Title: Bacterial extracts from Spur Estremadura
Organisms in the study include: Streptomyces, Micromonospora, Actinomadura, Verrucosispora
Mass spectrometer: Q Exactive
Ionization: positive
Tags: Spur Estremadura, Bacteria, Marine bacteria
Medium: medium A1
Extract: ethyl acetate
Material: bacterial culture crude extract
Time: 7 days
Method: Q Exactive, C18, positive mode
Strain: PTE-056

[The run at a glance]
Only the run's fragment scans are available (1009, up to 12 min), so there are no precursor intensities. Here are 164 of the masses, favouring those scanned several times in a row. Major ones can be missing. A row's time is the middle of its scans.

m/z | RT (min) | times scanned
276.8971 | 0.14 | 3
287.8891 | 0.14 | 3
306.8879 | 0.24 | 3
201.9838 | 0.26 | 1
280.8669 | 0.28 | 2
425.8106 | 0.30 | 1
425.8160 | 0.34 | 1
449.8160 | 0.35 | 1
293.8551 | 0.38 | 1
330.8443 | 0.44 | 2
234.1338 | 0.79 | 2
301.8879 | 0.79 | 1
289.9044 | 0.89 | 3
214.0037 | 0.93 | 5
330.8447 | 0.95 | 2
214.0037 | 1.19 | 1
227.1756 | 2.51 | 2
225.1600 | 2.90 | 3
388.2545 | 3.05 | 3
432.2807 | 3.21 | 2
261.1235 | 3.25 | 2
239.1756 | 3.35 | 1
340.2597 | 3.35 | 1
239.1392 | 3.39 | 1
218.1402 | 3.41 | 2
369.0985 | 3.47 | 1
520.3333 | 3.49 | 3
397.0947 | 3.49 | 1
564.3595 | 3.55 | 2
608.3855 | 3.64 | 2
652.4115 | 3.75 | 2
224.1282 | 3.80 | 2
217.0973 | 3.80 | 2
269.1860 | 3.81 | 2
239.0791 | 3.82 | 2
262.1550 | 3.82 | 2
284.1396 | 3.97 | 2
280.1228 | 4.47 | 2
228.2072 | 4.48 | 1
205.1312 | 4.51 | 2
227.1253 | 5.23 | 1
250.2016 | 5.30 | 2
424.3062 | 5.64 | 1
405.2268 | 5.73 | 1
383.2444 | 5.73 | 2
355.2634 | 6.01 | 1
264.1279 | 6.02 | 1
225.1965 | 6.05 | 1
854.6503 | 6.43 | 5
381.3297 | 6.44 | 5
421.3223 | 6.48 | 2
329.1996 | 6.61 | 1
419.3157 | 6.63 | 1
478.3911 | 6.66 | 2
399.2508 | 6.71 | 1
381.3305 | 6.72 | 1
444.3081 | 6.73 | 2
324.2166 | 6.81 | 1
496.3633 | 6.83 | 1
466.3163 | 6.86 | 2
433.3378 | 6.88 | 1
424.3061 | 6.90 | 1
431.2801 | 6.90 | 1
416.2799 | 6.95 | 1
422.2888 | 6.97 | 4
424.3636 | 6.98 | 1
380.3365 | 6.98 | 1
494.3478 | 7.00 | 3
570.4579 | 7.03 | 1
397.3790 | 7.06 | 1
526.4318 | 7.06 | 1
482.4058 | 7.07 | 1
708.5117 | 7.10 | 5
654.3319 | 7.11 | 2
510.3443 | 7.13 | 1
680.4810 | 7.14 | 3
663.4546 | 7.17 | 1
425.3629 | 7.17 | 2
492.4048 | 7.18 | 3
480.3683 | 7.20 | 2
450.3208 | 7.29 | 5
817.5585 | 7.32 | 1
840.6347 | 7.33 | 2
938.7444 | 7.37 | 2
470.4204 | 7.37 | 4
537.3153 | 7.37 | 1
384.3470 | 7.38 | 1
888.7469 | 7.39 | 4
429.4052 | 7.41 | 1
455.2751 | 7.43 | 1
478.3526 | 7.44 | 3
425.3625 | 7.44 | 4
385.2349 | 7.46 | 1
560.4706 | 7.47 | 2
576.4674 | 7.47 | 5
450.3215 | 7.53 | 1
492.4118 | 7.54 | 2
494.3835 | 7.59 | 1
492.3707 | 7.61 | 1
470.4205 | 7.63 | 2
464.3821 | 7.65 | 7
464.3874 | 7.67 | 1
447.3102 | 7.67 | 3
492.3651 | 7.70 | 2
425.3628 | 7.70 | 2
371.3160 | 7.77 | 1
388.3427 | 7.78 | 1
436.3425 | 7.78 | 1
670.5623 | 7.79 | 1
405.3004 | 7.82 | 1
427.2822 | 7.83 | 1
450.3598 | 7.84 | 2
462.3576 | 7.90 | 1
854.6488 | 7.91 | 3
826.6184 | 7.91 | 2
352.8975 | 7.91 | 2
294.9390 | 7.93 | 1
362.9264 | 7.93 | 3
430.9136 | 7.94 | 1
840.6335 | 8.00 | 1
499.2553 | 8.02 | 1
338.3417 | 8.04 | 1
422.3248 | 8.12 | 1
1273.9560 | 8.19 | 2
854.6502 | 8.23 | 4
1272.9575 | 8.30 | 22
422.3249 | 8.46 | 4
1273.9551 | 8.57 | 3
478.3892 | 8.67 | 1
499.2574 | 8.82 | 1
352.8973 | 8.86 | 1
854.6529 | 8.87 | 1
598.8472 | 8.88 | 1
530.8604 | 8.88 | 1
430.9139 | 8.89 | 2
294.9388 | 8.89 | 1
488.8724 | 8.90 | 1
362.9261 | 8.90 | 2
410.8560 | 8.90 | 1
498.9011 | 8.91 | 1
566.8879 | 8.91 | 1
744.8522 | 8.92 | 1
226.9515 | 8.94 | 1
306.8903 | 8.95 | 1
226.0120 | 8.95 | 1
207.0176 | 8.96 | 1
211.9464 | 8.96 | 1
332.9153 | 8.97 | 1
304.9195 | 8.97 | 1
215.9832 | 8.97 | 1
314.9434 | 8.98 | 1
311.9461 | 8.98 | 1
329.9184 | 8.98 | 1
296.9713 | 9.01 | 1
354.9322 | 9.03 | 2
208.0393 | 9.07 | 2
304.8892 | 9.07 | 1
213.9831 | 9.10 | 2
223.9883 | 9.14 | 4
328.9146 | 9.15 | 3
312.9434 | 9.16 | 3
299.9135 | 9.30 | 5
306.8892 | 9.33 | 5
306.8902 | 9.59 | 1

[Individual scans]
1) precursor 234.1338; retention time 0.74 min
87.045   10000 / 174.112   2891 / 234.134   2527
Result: [M+H]+ of C10H19NO5; best candidate, uncertain: 2-[2-acetyloxyethyl(2-hydroxyethyl)amino]ethyl acetate, CC(=O)OCCN(CCO)CCOC(C)=O. Class: Carboxylic acids and derivatives.
Structure candidates for C10H19NO5 [M+H]+, most likely first:
64% 2-[2-acetyloxyethyl(2-hydroxyethyl)amino]ethyl acetate, CC(=O)OCCN(CCO)CCOC(C)=O
36% something else

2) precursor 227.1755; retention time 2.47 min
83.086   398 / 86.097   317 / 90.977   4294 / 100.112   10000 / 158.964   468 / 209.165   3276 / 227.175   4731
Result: Assigned ions: 209.165 C12H21N2O+, 100.112 C6H14N+. [M+H]+ of C12H22N2O2; best candidate, uncertain: 1,8-diazacyclotetradecane-2,7-dione, O=C1CCCCC(=O)NCCCCCCN1.
Structure candidates for C12H22N2O2 [M+H]+, most likely first:
65% 1,8-diazacyclotetradecane-2,7-dione, O=C1CCCCC(=O)NCCCCCCN1
35% something else

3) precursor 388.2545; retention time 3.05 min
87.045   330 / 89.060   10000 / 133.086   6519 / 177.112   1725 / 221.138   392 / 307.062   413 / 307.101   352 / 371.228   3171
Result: Fragments: 133.086 C6H13O3+, 89.060 C4H9O2+. C16H34O9, seen as [M+NH4]+; assigned to Octaethylene glycol, OCCOCCOCCOCCOCCOCCOCCOCCO. Class: Organooxygen compounds.
Structure candidates for C16H34O9 [M+NH4]+, most likely first:
91% Octaethylene glycol, OCCOCCOCCOCCOCCOCCOCCOCCO
9% something else

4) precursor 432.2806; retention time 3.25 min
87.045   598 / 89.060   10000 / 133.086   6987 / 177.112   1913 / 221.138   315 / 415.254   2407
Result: Likely Nonaethylene glycol, OCCOCCOCCOCCOCCOCCOCCOCCOCCO (C18H38O10, [M+NH4]+).
Structure candidates for C18H38O10 [M+NH4]+, most likely first:
88% Nonaethylene glycol, OCCOCCOCCOCCOCCOCCOCCOCCOCCO
12% something else

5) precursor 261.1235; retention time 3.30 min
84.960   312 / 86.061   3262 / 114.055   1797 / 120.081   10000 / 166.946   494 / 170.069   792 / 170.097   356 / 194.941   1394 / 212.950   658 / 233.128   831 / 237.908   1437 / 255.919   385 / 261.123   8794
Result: [M+H]+ of C14H16N2O3. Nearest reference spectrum cyclo(Phe-4-Hyp), O=C1NC(Cc2ccccc2)C(=O)N2CC(O)CC12; the fit is partial, so an isomer is as likely. Could also be cyclo(-L-Phe-D-6-Hyp) (O=C1C(Cc2ccccc2)NC(=O)C2(O)CCCN12).

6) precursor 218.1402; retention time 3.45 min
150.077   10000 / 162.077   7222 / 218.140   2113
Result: [M+H]+ of C11H15N5; best candidate, uncertain: 9-methyl-N-(3-methylbut-2-enyl)purin-6-amine, CC(C)=CCNc1ncnc2c1ncn2C.
Structure candidates for C11H15N5 [M+H]+, most likely first:
51% 9-methyl-N-(3-methylbut-2-enyl)purin-6-amine, CC(C)=CCNc1ncnc2c1ncn2C
7% CC(C)=CCNc1ncnc2c1cnn2C
7% 7-methyl-N-(3-methylbut-2-enyl)purin-6-amine, CC(C)=CCNc1ncnc2ncn(C)c12
35% something else

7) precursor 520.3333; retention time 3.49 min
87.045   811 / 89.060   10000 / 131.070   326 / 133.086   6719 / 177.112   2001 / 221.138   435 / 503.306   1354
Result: [M+NH4]+ of undecaethylene glycol (C22H46O12); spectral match. O(CCO)CCOCCOCCOCCOCCOCCOCCOCCOCCOCCO. Compound class: Organic oxygen compounds / Organooxygen compounds.

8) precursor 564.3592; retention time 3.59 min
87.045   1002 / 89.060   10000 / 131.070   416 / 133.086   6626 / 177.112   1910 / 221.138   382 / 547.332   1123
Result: Losses: H3N (ammonia) to 547.332. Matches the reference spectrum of dodecaethylene glycol. Formula C24H50O13, ion [M+NH4]+, structure C(COCCOCCO)OCCOCCOCCOCCOCCOCCOCCOCCOCCO.

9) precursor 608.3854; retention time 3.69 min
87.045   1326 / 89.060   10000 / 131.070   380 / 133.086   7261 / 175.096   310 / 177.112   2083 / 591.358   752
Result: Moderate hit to HO-PEG13-OH, OCCOCCOCCOCCOCCOCCOCCOCCOCCOCCOCCOCCOCCO; C26H54O14 as [M+NH4]+. The formula is firmer than the structure.

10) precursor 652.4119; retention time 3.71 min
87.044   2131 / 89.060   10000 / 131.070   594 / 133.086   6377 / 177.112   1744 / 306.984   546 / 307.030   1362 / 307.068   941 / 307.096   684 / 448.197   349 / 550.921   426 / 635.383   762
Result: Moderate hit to HO-PEG14-OH, OCCOCCOCCOCCOCCOCCOCCOCCOCCOCCOCCOCCOCCOCCO; C28H58O15 as [M+NH4]+. The formula is firmer than the structure.

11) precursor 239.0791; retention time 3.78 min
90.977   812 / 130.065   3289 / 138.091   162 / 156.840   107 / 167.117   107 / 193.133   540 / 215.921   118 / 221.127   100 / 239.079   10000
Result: [M+Na]+ of C12H12N2O2; best candidate, uncertain: N-Acetyl-beta-oxotryptamine, CC(=O)NCC(=O)c1c[nH]c2ccccc12. This ion alone may not settle the call.

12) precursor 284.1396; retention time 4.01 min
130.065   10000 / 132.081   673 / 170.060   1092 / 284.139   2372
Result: Assigned product ions: 170.060 C11H8NO+, 132.081 C9H10N+, 130.065 C9H8N+. Level 2: cyclo(L-Trp-L-Pro) | C16H17N3O2 | [M+H]+ | O=C1NC(Cc2c[nH]c3ccccc23)C(=O)N2CCCC12

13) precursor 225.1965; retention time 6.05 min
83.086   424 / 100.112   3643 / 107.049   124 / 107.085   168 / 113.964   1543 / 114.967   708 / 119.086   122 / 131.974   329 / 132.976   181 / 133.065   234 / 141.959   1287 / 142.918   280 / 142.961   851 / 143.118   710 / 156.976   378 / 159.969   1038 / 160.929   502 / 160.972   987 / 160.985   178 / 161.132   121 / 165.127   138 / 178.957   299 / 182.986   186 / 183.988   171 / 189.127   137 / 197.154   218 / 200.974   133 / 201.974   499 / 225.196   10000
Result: Fragments: 143.118 C7H15N2O+, 100.112 C6H14N+. [M+H]+ of C13H24N2O; best candidate, uncertain: Dicyclohexylurea, O=C(NC1CCCCC1)NC1CCCCC1.

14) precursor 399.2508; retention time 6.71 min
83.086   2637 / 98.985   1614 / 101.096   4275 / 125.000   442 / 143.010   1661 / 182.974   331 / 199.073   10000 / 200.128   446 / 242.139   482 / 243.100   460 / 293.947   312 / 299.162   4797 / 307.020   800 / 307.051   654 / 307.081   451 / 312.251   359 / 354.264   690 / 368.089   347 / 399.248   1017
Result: Fragments: 299.162 C12H28O6P+, 199.073 C6H16O5P+, 101.096 C6H13O+. Level 3: C18H39O7P | [M+H]+ | Tri(butoxyethyl)phosphate or isomer | C(COCCCC)OP(=O)(OCCOCCCC)OCCOCCCC. (Organic phosphoric acids and derivatives)

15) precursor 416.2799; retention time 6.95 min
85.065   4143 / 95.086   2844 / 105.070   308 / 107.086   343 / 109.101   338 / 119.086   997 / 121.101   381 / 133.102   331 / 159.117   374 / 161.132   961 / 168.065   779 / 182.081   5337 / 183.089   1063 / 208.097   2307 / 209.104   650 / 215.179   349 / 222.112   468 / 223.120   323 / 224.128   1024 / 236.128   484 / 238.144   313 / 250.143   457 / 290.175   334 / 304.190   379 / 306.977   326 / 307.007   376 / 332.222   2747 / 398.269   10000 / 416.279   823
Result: Losses: H2O (water) to 398.269. Formula C25H37NO4, ion [M+H]+. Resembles Piericidin-A1-CD (CC=C(C)C(O)C(C)C=C(C)C=CCC(C)=CCc1[nH]c(OC)c(OC)c(=O)c1C) but not peak for peak; possibly an isomer.

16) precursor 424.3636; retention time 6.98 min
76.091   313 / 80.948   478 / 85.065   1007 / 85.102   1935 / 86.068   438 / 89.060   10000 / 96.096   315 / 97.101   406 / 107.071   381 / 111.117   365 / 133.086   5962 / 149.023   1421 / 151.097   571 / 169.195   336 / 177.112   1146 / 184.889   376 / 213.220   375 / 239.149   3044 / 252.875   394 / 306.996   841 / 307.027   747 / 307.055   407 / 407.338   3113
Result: Peaks explained: 407.338 C22H47O6+, 239.149 C10H23O6+, 151.097 C6H15O4+, 97.101 C7H13+, 85.102 C6H13+, 85.065 C5H9O+. [M+NH4]+ of C22H46O6; a weak lead is Laureth-5, CCCCCCCCCCCCOCCOCCOCCOCCOCCO or something close to it. Class: Organooxygen compounds.

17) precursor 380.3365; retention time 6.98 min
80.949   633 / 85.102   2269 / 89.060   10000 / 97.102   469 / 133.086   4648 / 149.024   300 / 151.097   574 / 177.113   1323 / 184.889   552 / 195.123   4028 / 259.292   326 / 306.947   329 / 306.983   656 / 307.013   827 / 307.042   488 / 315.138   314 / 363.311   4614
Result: [M+NH4]+ of C20H42O5; probably 3,6,9,12-Tetraoxatetracosan-1-ol, CCCCCCCCCCCCOCCOCCOCCOCCO or a near isomer.

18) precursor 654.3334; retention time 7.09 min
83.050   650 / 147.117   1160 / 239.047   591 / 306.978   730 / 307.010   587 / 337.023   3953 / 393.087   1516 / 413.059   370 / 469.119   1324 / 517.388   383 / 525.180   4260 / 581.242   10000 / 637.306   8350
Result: [M+NH4]+ of C33H50O8P2; best candidate, uncertain: CC(C)(C)c1ccc(OP2(=O)OCC3(CO2)COP(=O)(Oc2ccc(C(C)(C)C)cc2C(C)(C)C)OC3)c(C(C)(C)C)c1. Class: Organic phosphoric acids and derivatives.
Structure candidates for C33H50O8P2 [M+NH4]+, most likely first:
66% CC(C)(C)c1ccc(OP2(=O)OCC3(CO2)COP(=O)(Oc2ccc(C(C)(C)C)cc2C(C)(C)C)OC3)c(C(C)(C)C)c1
34% something else

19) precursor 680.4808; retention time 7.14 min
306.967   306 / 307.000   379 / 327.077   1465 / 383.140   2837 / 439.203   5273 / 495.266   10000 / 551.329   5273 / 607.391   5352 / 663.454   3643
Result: Likely Tris(2,4-di-tert-butylphenyl)phosphate, CC(C)(C)c1ccc(OP(=O)(Oc2ccc(C(C)(C)C)cc2C(C)(C)C)Oc2ccc(C(C)(C)C)cc2C(C)(C)C)c(C(C)(C)C)c1 (C42H63O4P, [M+NH4]+). Class: Organic phosphoric acids and derivatives.
Structure candidates for C42H63O4P [M+NH4]+, most likely first:
75% Tris(2,4-di-tert-butylphenyl)phosphate, CC(C)(C)c1ccc(OP(=O)(Oc2ccc(C(C)(C)C)cc2C(C)(C)C)Oc2ccc(C(C)(C)C)cc2C(C)(C)C)c(C(C)(C)C)c1
25% something else

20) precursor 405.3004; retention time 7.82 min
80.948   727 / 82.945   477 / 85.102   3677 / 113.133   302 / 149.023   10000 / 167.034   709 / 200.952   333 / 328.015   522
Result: [M+H]+ of C25H40O4; a weak lead is 2-O-(6-methylheptyl) 1-O-nonyl benzene-1,2-dicarboxylate, CCCCCCCCCOC(=O)c1ccccc1C(=O)OCCCCCC(C)C or something close to it. Class: Benzene and substituted derivatives.

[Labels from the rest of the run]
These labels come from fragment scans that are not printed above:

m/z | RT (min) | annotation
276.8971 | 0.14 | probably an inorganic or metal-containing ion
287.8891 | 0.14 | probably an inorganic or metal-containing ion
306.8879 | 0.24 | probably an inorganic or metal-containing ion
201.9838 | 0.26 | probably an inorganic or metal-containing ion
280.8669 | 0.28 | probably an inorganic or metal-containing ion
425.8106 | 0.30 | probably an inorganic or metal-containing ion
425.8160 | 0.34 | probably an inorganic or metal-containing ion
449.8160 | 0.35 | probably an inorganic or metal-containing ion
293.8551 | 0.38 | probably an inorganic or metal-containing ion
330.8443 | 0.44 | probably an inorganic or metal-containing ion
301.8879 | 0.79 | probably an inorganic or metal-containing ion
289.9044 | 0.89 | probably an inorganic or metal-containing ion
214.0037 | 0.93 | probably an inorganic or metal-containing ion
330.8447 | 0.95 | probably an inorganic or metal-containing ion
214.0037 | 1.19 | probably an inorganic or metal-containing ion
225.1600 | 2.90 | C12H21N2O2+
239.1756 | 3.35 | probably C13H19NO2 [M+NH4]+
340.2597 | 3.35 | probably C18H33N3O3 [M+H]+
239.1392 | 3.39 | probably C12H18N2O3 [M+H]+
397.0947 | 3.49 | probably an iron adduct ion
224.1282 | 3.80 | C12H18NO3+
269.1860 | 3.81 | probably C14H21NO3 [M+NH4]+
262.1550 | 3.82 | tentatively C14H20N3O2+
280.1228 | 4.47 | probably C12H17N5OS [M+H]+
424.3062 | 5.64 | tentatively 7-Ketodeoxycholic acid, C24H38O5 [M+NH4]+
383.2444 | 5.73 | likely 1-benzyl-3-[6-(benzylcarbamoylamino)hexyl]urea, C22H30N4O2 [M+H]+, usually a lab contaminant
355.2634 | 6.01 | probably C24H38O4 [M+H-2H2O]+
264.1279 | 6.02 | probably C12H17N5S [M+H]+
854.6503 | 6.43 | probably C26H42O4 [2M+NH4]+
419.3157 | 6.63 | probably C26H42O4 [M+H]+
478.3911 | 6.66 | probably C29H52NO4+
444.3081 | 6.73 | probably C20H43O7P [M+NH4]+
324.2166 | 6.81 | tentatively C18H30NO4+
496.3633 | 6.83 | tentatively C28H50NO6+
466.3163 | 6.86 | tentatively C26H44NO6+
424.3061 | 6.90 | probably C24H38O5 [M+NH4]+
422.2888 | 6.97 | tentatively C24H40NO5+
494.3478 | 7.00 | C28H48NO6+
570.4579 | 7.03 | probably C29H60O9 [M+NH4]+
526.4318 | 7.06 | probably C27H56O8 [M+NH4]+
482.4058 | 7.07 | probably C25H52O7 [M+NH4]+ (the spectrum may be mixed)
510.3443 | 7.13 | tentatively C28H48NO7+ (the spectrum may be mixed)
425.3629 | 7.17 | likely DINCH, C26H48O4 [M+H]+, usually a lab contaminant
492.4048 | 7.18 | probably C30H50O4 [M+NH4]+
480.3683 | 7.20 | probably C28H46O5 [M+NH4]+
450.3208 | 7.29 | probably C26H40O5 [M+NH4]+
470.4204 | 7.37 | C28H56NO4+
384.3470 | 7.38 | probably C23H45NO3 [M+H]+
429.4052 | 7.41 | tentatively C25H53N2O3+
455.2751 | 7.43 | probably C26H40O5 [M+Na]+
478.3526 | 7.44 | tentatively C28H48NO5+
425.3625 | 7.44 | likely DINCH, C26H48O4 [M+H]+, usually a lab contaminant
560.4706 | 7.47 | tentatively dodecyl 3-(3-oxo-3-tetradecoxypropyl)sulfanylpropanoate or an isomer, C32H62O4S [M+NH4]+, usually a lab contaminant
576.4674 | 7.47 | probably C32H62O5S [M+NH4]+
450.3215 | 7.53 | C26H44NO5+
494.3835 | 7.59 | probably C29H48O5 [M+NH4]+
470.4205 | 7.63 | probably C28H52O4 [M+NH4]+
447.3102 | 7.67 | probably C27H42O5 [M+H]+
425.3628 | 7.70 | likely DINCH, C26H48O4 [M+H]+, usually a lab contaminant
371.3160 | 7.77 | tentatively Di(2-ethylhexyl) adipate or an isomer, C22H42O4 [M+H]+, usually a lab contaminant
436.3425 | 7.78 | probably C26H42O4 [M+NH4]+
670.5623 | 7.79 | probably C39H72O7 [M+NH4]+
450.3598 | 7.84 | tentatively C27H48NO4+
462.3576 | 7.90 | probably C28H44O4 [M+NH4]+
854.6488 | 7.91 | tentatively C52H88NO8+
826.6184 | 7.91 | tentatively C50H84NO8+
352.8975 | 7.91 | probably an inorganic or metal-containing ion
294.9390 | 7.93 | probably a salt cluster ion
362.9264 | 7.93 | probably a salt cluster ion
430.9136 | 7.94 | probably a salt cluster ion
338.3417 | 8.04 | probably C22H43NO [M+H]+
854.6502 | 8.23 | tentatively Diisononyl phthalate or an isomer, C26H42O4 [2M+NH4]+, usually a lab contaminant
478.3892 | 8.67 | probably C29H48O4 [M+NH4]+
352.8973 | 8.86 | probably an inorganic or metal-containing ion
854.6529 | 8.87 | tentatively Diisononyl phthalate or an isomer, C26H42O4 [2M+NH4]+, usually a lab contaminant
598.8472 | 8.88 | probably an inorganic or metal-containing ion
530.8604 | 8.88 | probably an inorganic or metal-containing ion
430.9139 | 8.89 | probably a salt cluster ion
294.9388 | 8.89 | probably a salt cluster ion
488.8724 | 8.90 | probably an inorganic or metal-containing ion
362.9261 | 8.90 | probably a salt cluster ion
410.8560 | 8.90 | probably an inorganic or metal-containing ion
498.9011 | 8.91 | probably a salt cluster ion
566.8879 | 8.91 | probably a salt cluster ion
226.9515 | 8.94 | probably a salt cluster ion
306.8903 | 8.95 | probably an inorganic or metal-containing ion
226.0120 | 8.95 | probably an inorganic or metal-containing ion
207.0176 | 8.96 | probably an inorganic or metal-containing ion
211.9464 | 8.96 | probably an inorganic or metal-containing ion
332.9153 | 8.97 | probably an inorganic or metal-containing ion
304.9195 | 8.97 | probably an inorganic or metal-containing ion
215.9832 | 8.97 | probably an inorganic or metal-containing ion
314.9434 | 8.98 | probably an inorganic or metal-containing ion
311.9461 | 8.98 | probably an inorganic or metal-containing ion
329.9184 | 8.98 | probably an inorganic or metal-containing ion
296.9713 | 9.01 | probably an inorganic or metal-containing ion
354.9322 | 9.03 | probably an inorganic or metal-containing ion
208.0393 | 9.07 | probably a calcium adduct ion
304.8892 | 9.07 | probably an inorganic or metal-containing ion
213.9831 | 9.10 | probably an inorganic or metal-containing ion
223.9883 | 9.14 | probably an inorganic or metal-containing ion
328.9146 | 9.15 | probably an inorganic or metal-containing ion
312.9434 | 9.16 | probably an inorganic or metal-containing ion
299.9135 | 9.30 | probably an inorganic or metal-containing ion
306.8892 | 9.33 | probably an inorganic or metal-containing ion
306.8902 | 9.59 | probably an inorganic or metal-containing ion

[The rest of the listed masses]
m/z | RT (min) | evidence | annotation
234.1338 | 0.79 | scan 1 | tentatively 2-[2-acetyloxyethyl(2-hydroxyethyl)amino]ethyl acetate, C10H19NO5 [M+H]+
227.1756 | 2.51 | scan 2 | tentatively 1,8-diazacyclotetradecane-2,7-dione, C12H22N2O2 [M+H]+, usually a lab contaminant
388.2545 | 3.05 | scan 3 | Octaethylene glycol, C16H34O9 [M+NH4]+, usually a lab contaminant
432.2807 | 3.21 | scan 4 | likely Nonaethylene glycol, C18H38O10 [M+NH4]+, usually a lab contaminant
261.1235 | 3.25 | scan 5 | tentatively cyclo(Phe-4-Hyp) or an isomer, C14H16N2O3 [M+H]+
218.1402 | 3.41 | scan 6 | tentatively 9-methyl-N-(3-methylbut-2-enyl)purin-6-amine, C11H15N5 [M+H]+
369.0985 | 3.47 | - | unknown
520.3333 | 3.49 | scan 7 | putatively undecaethylene glycol, C22H46O12 [M+NH4]+, usually a lab contaminant
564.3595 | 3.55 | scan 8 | putatively dodecaethylene glycol, C24H50O13 [M+NH4]+, usually a lab contaminant
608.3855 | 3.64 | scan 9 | tentatively HO-PEG13-OH or an isomer, C26H54O14 [M+NH4]+, usually a lab contaminant
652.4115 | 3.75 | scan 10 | tentatively HO-PEG14-OH or an isomer, C28H58O15 [M+NH4]+, usually a lab contaminant
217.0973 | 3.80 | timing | probably [M+H]+ of the molecule that gives 239.0791 (tentatively N-Acetyl-beta-oxotryptamine)
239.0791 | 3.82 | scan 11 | tentatively N-Acetyl-beta-oxotryptamine, C12H12N2O2 [M+Na]+
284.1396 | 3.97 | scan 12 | putatively cyclo(L-Trp-L-Pro), C16H17N3O2 [M+H]+
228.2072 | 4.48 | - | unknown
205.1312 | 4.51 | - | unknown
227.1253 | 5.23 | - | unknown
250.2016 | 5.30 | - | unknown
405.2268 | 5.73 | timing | probably [M+Na]+ of the molecule that gives 383.2444 (C22H30N4O2), usually a lab contaminant
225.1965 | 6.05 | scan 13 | tentatively Dicyclohexylurea, C13H24N2O [M+H]+, usually a lab contaminant
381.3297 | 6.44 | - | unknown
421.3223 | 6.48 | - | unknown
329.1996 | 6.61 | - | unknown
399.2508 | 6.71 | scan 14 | tentatively Tri(butoxyethyl)phosphate or an isomer, C18H39O7P [M+H]+, usually a lab contaminant
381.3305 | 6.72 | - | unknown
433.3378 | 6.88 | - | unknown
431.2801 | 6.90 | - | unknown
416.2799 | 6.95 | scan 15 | tentatively Piericidin-A1-CD or an isomer, C25H37NO4 [M+H]+
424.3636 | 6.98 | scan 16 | tentatively Laureth-5 or an isomer, C22H46O6 [M+NH4]+, usually a lab contaminant
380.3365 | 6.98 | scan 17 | likely 3,6,9,12-Tetraoxatetracosan-1-ol or an isomer, C20H42O5 [M+NH4]+, usually a lab contaminant
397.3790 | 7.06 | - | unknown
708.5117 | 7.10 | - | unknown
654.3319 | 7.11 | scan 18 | tentatively CC(C)(C)c1ccc(OP2(=O)OCC3(CO2)COP(=O)(Oc2ccc(C(C)(C)C)cc2C(C)(C)C)OC3)c(C(C)(C)C)c1, C33H50O8P2 [M+NH4]+, usually a lab contaminant
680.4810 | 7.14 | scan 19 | likely Tris(2,4-di-tert-butylphenyl)phosphate, C42H63O4P [M+NH4]+, usually a lab contaminant
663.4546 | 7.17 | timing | probably [M+H]+ of the molecule that gives 680.4810 (likely Tris(2,4-di-tert-butylphenyl)phosphate), usually a lab contaminant
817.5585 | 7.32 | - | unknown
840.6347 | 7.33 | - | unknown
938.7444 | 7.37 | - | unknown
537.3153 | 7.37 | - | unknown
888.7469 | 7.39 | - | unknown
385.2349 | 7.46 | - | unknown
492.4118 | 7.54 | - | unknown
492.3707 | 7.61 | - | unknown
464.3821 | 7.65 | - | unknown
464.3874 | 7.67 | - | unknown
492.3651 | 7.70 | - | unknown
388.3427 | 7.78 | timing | probably [M+NH4]+ of the molecule that gives 371.3160 (tentatively Di(2-ethylhexyl) adipate or an isomer), usually a lab contaminant
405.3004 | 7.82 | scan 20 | tentatively 2-O-(6-methylheptyl) 1-O-nonyl benzene-1,2-dicarboxylate or an isomer, C25H40O4 [M+H]+, usually a lab contaminant
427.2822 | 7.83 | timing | probably [M+Na]+ of the molecule that gives 405.3004 (C25H40O4), usually a lab contaminant
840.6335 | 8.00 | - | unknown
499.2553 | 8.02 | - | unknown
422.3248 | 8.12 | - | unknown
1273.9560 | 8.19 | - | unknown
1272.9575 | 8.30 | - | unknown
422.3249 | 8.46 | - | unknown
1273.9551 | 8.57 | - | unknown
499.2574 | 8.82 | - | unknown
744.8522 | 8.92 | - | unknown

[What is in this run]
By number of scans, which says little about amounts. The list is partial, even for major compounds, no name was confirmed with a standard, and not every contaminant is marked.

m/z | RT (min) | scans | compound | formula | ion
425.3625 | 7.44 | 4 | likely DINCH, usually a lab contaminant | C26H48O4 | [M+H]+
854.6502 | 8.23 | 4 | tentatively Diisononyl phthalate or an isomer, usually a lab contaminant | C26H42O4 | [2M+NH4]+
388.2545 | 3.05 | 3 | Octaethylene glycol, usually a lab contaminant | C16H34O9 | [M+NH4]+
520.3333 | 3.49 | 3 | putatively undecaethylene glycol, usually a lab contaminant | C22H46O12 | [M+NH4]+
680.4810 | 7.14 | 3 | likely Tris(2,4-di-tert-butylphenyl)phosphate, usually a lab contaminant | C42H63O4P | [M+NH4]+
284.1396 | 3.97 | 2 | putatively cyclo(L-Trp-L-Pro) | C16H17N3O2 | [M+H]+
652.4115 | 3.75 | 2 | tentatively HO-PEG14-OH or an isomer, usually a lab contaminant | C28H58O15 | [M+NH4]+
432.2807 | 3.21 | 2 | likely Nonaethylene glycol, usually a lab contaminant | C18H38O10 | [M+NH4]+
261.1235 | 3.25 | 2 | tentatively cyclo(Phe-4-Hyp) or an isomer | C14H16N2O3 | [M+H]+
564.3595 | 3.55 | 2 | putatively dodecaethylene glycol, usually a lab contaminant | C24H50O13 | [M+NH4]+
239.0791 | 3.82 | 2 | tentatively N-Acetyl-beta-oxotryptamine | C12H12N2O2 | [M+Na]+
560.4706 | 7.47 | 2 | tentatively dodecyl 3-(3-oxo-3-tetradecoxypropyl)sulfanylpropanoate or an isomer, usually a lab contaminant | C32H62O4S | [M+NH4]+
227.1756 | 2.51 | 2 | tentatively 1,8-diazacyclotetradecane-2,7-dione, usually a lab contaminant | C12H22N2O2 | [M+H]+
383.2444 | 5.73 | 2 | likely 1-benzyl-3-[6-(benzylcarbamoylamino)hexyl]urea, usually a lab contaminant | C22H30N4O2 | [M+H]+
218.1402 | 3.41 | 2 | tentatively 9-methyl-N-(3-methylbut-2-enyl)purin-6-amine | C11H15N5 | [M+H]+
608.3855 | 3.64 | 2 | tentatively HO-PEG13-OH or an isomer, usually a lab contaminant | C26H54O14 | [M+NH4]+
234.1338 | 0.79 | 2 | tentatively 2-[2-acetyloxyethyl(2-hydroxyethyl)amino]ethyl acetate | C10H19NO5 | [M+H]+
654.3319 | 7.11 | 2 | tentatively CC(C)(C)c1ccc(OP2(=O)OCC3(CO2)COP(=O)(Oc2ccc(C(C)(C)C)cc2C(C)(C)C)OC3)c(C(C)(C)C)c1, usually a lab contaminant | C33H50O8P2 | [M+NH4]+
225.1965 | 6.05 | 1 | tentatively Dicyclohexylurea, usually a lab contaminant | C13H24N2O | [M+H]+
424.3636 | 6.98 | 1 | tentatively Laureth-5 or an isomer, usually a lab contaminant | C22H46O6 | [M+NH4]+
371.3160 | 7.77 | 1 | tentatively Di(2-ethylhexyl) adipate or an isomer, usually a lab contaminant | C22H42O4 | [M+H]+
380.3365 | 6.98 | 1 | likely 3,6,9,12-Tetraoxatetracosan-1-ol or an isomer, usually a lab contaminant | C20H42O5 | [M+NH4]+
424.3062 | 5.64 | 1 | tentatively 7-Ketodeoxycholic acid | C24H38O5 | [M+NH4]+
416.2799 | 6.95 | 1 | tentatively Piericidin-A1-CD or an isomer | C25H37NO4 | [M+H]+
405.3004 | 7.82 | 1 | tentatively 2-O-(6-methylheptyl) 1-O-nonyl benzene-1,2-dicarboxylate or an isomer, usually a lab contaminant | C25H40O4 | [M+H]+
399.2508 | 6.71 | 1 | tentatively Tri(butoxyethyl)phosphate or an isomer, usually a lab contaminant | C18H39O7P | [M+H]+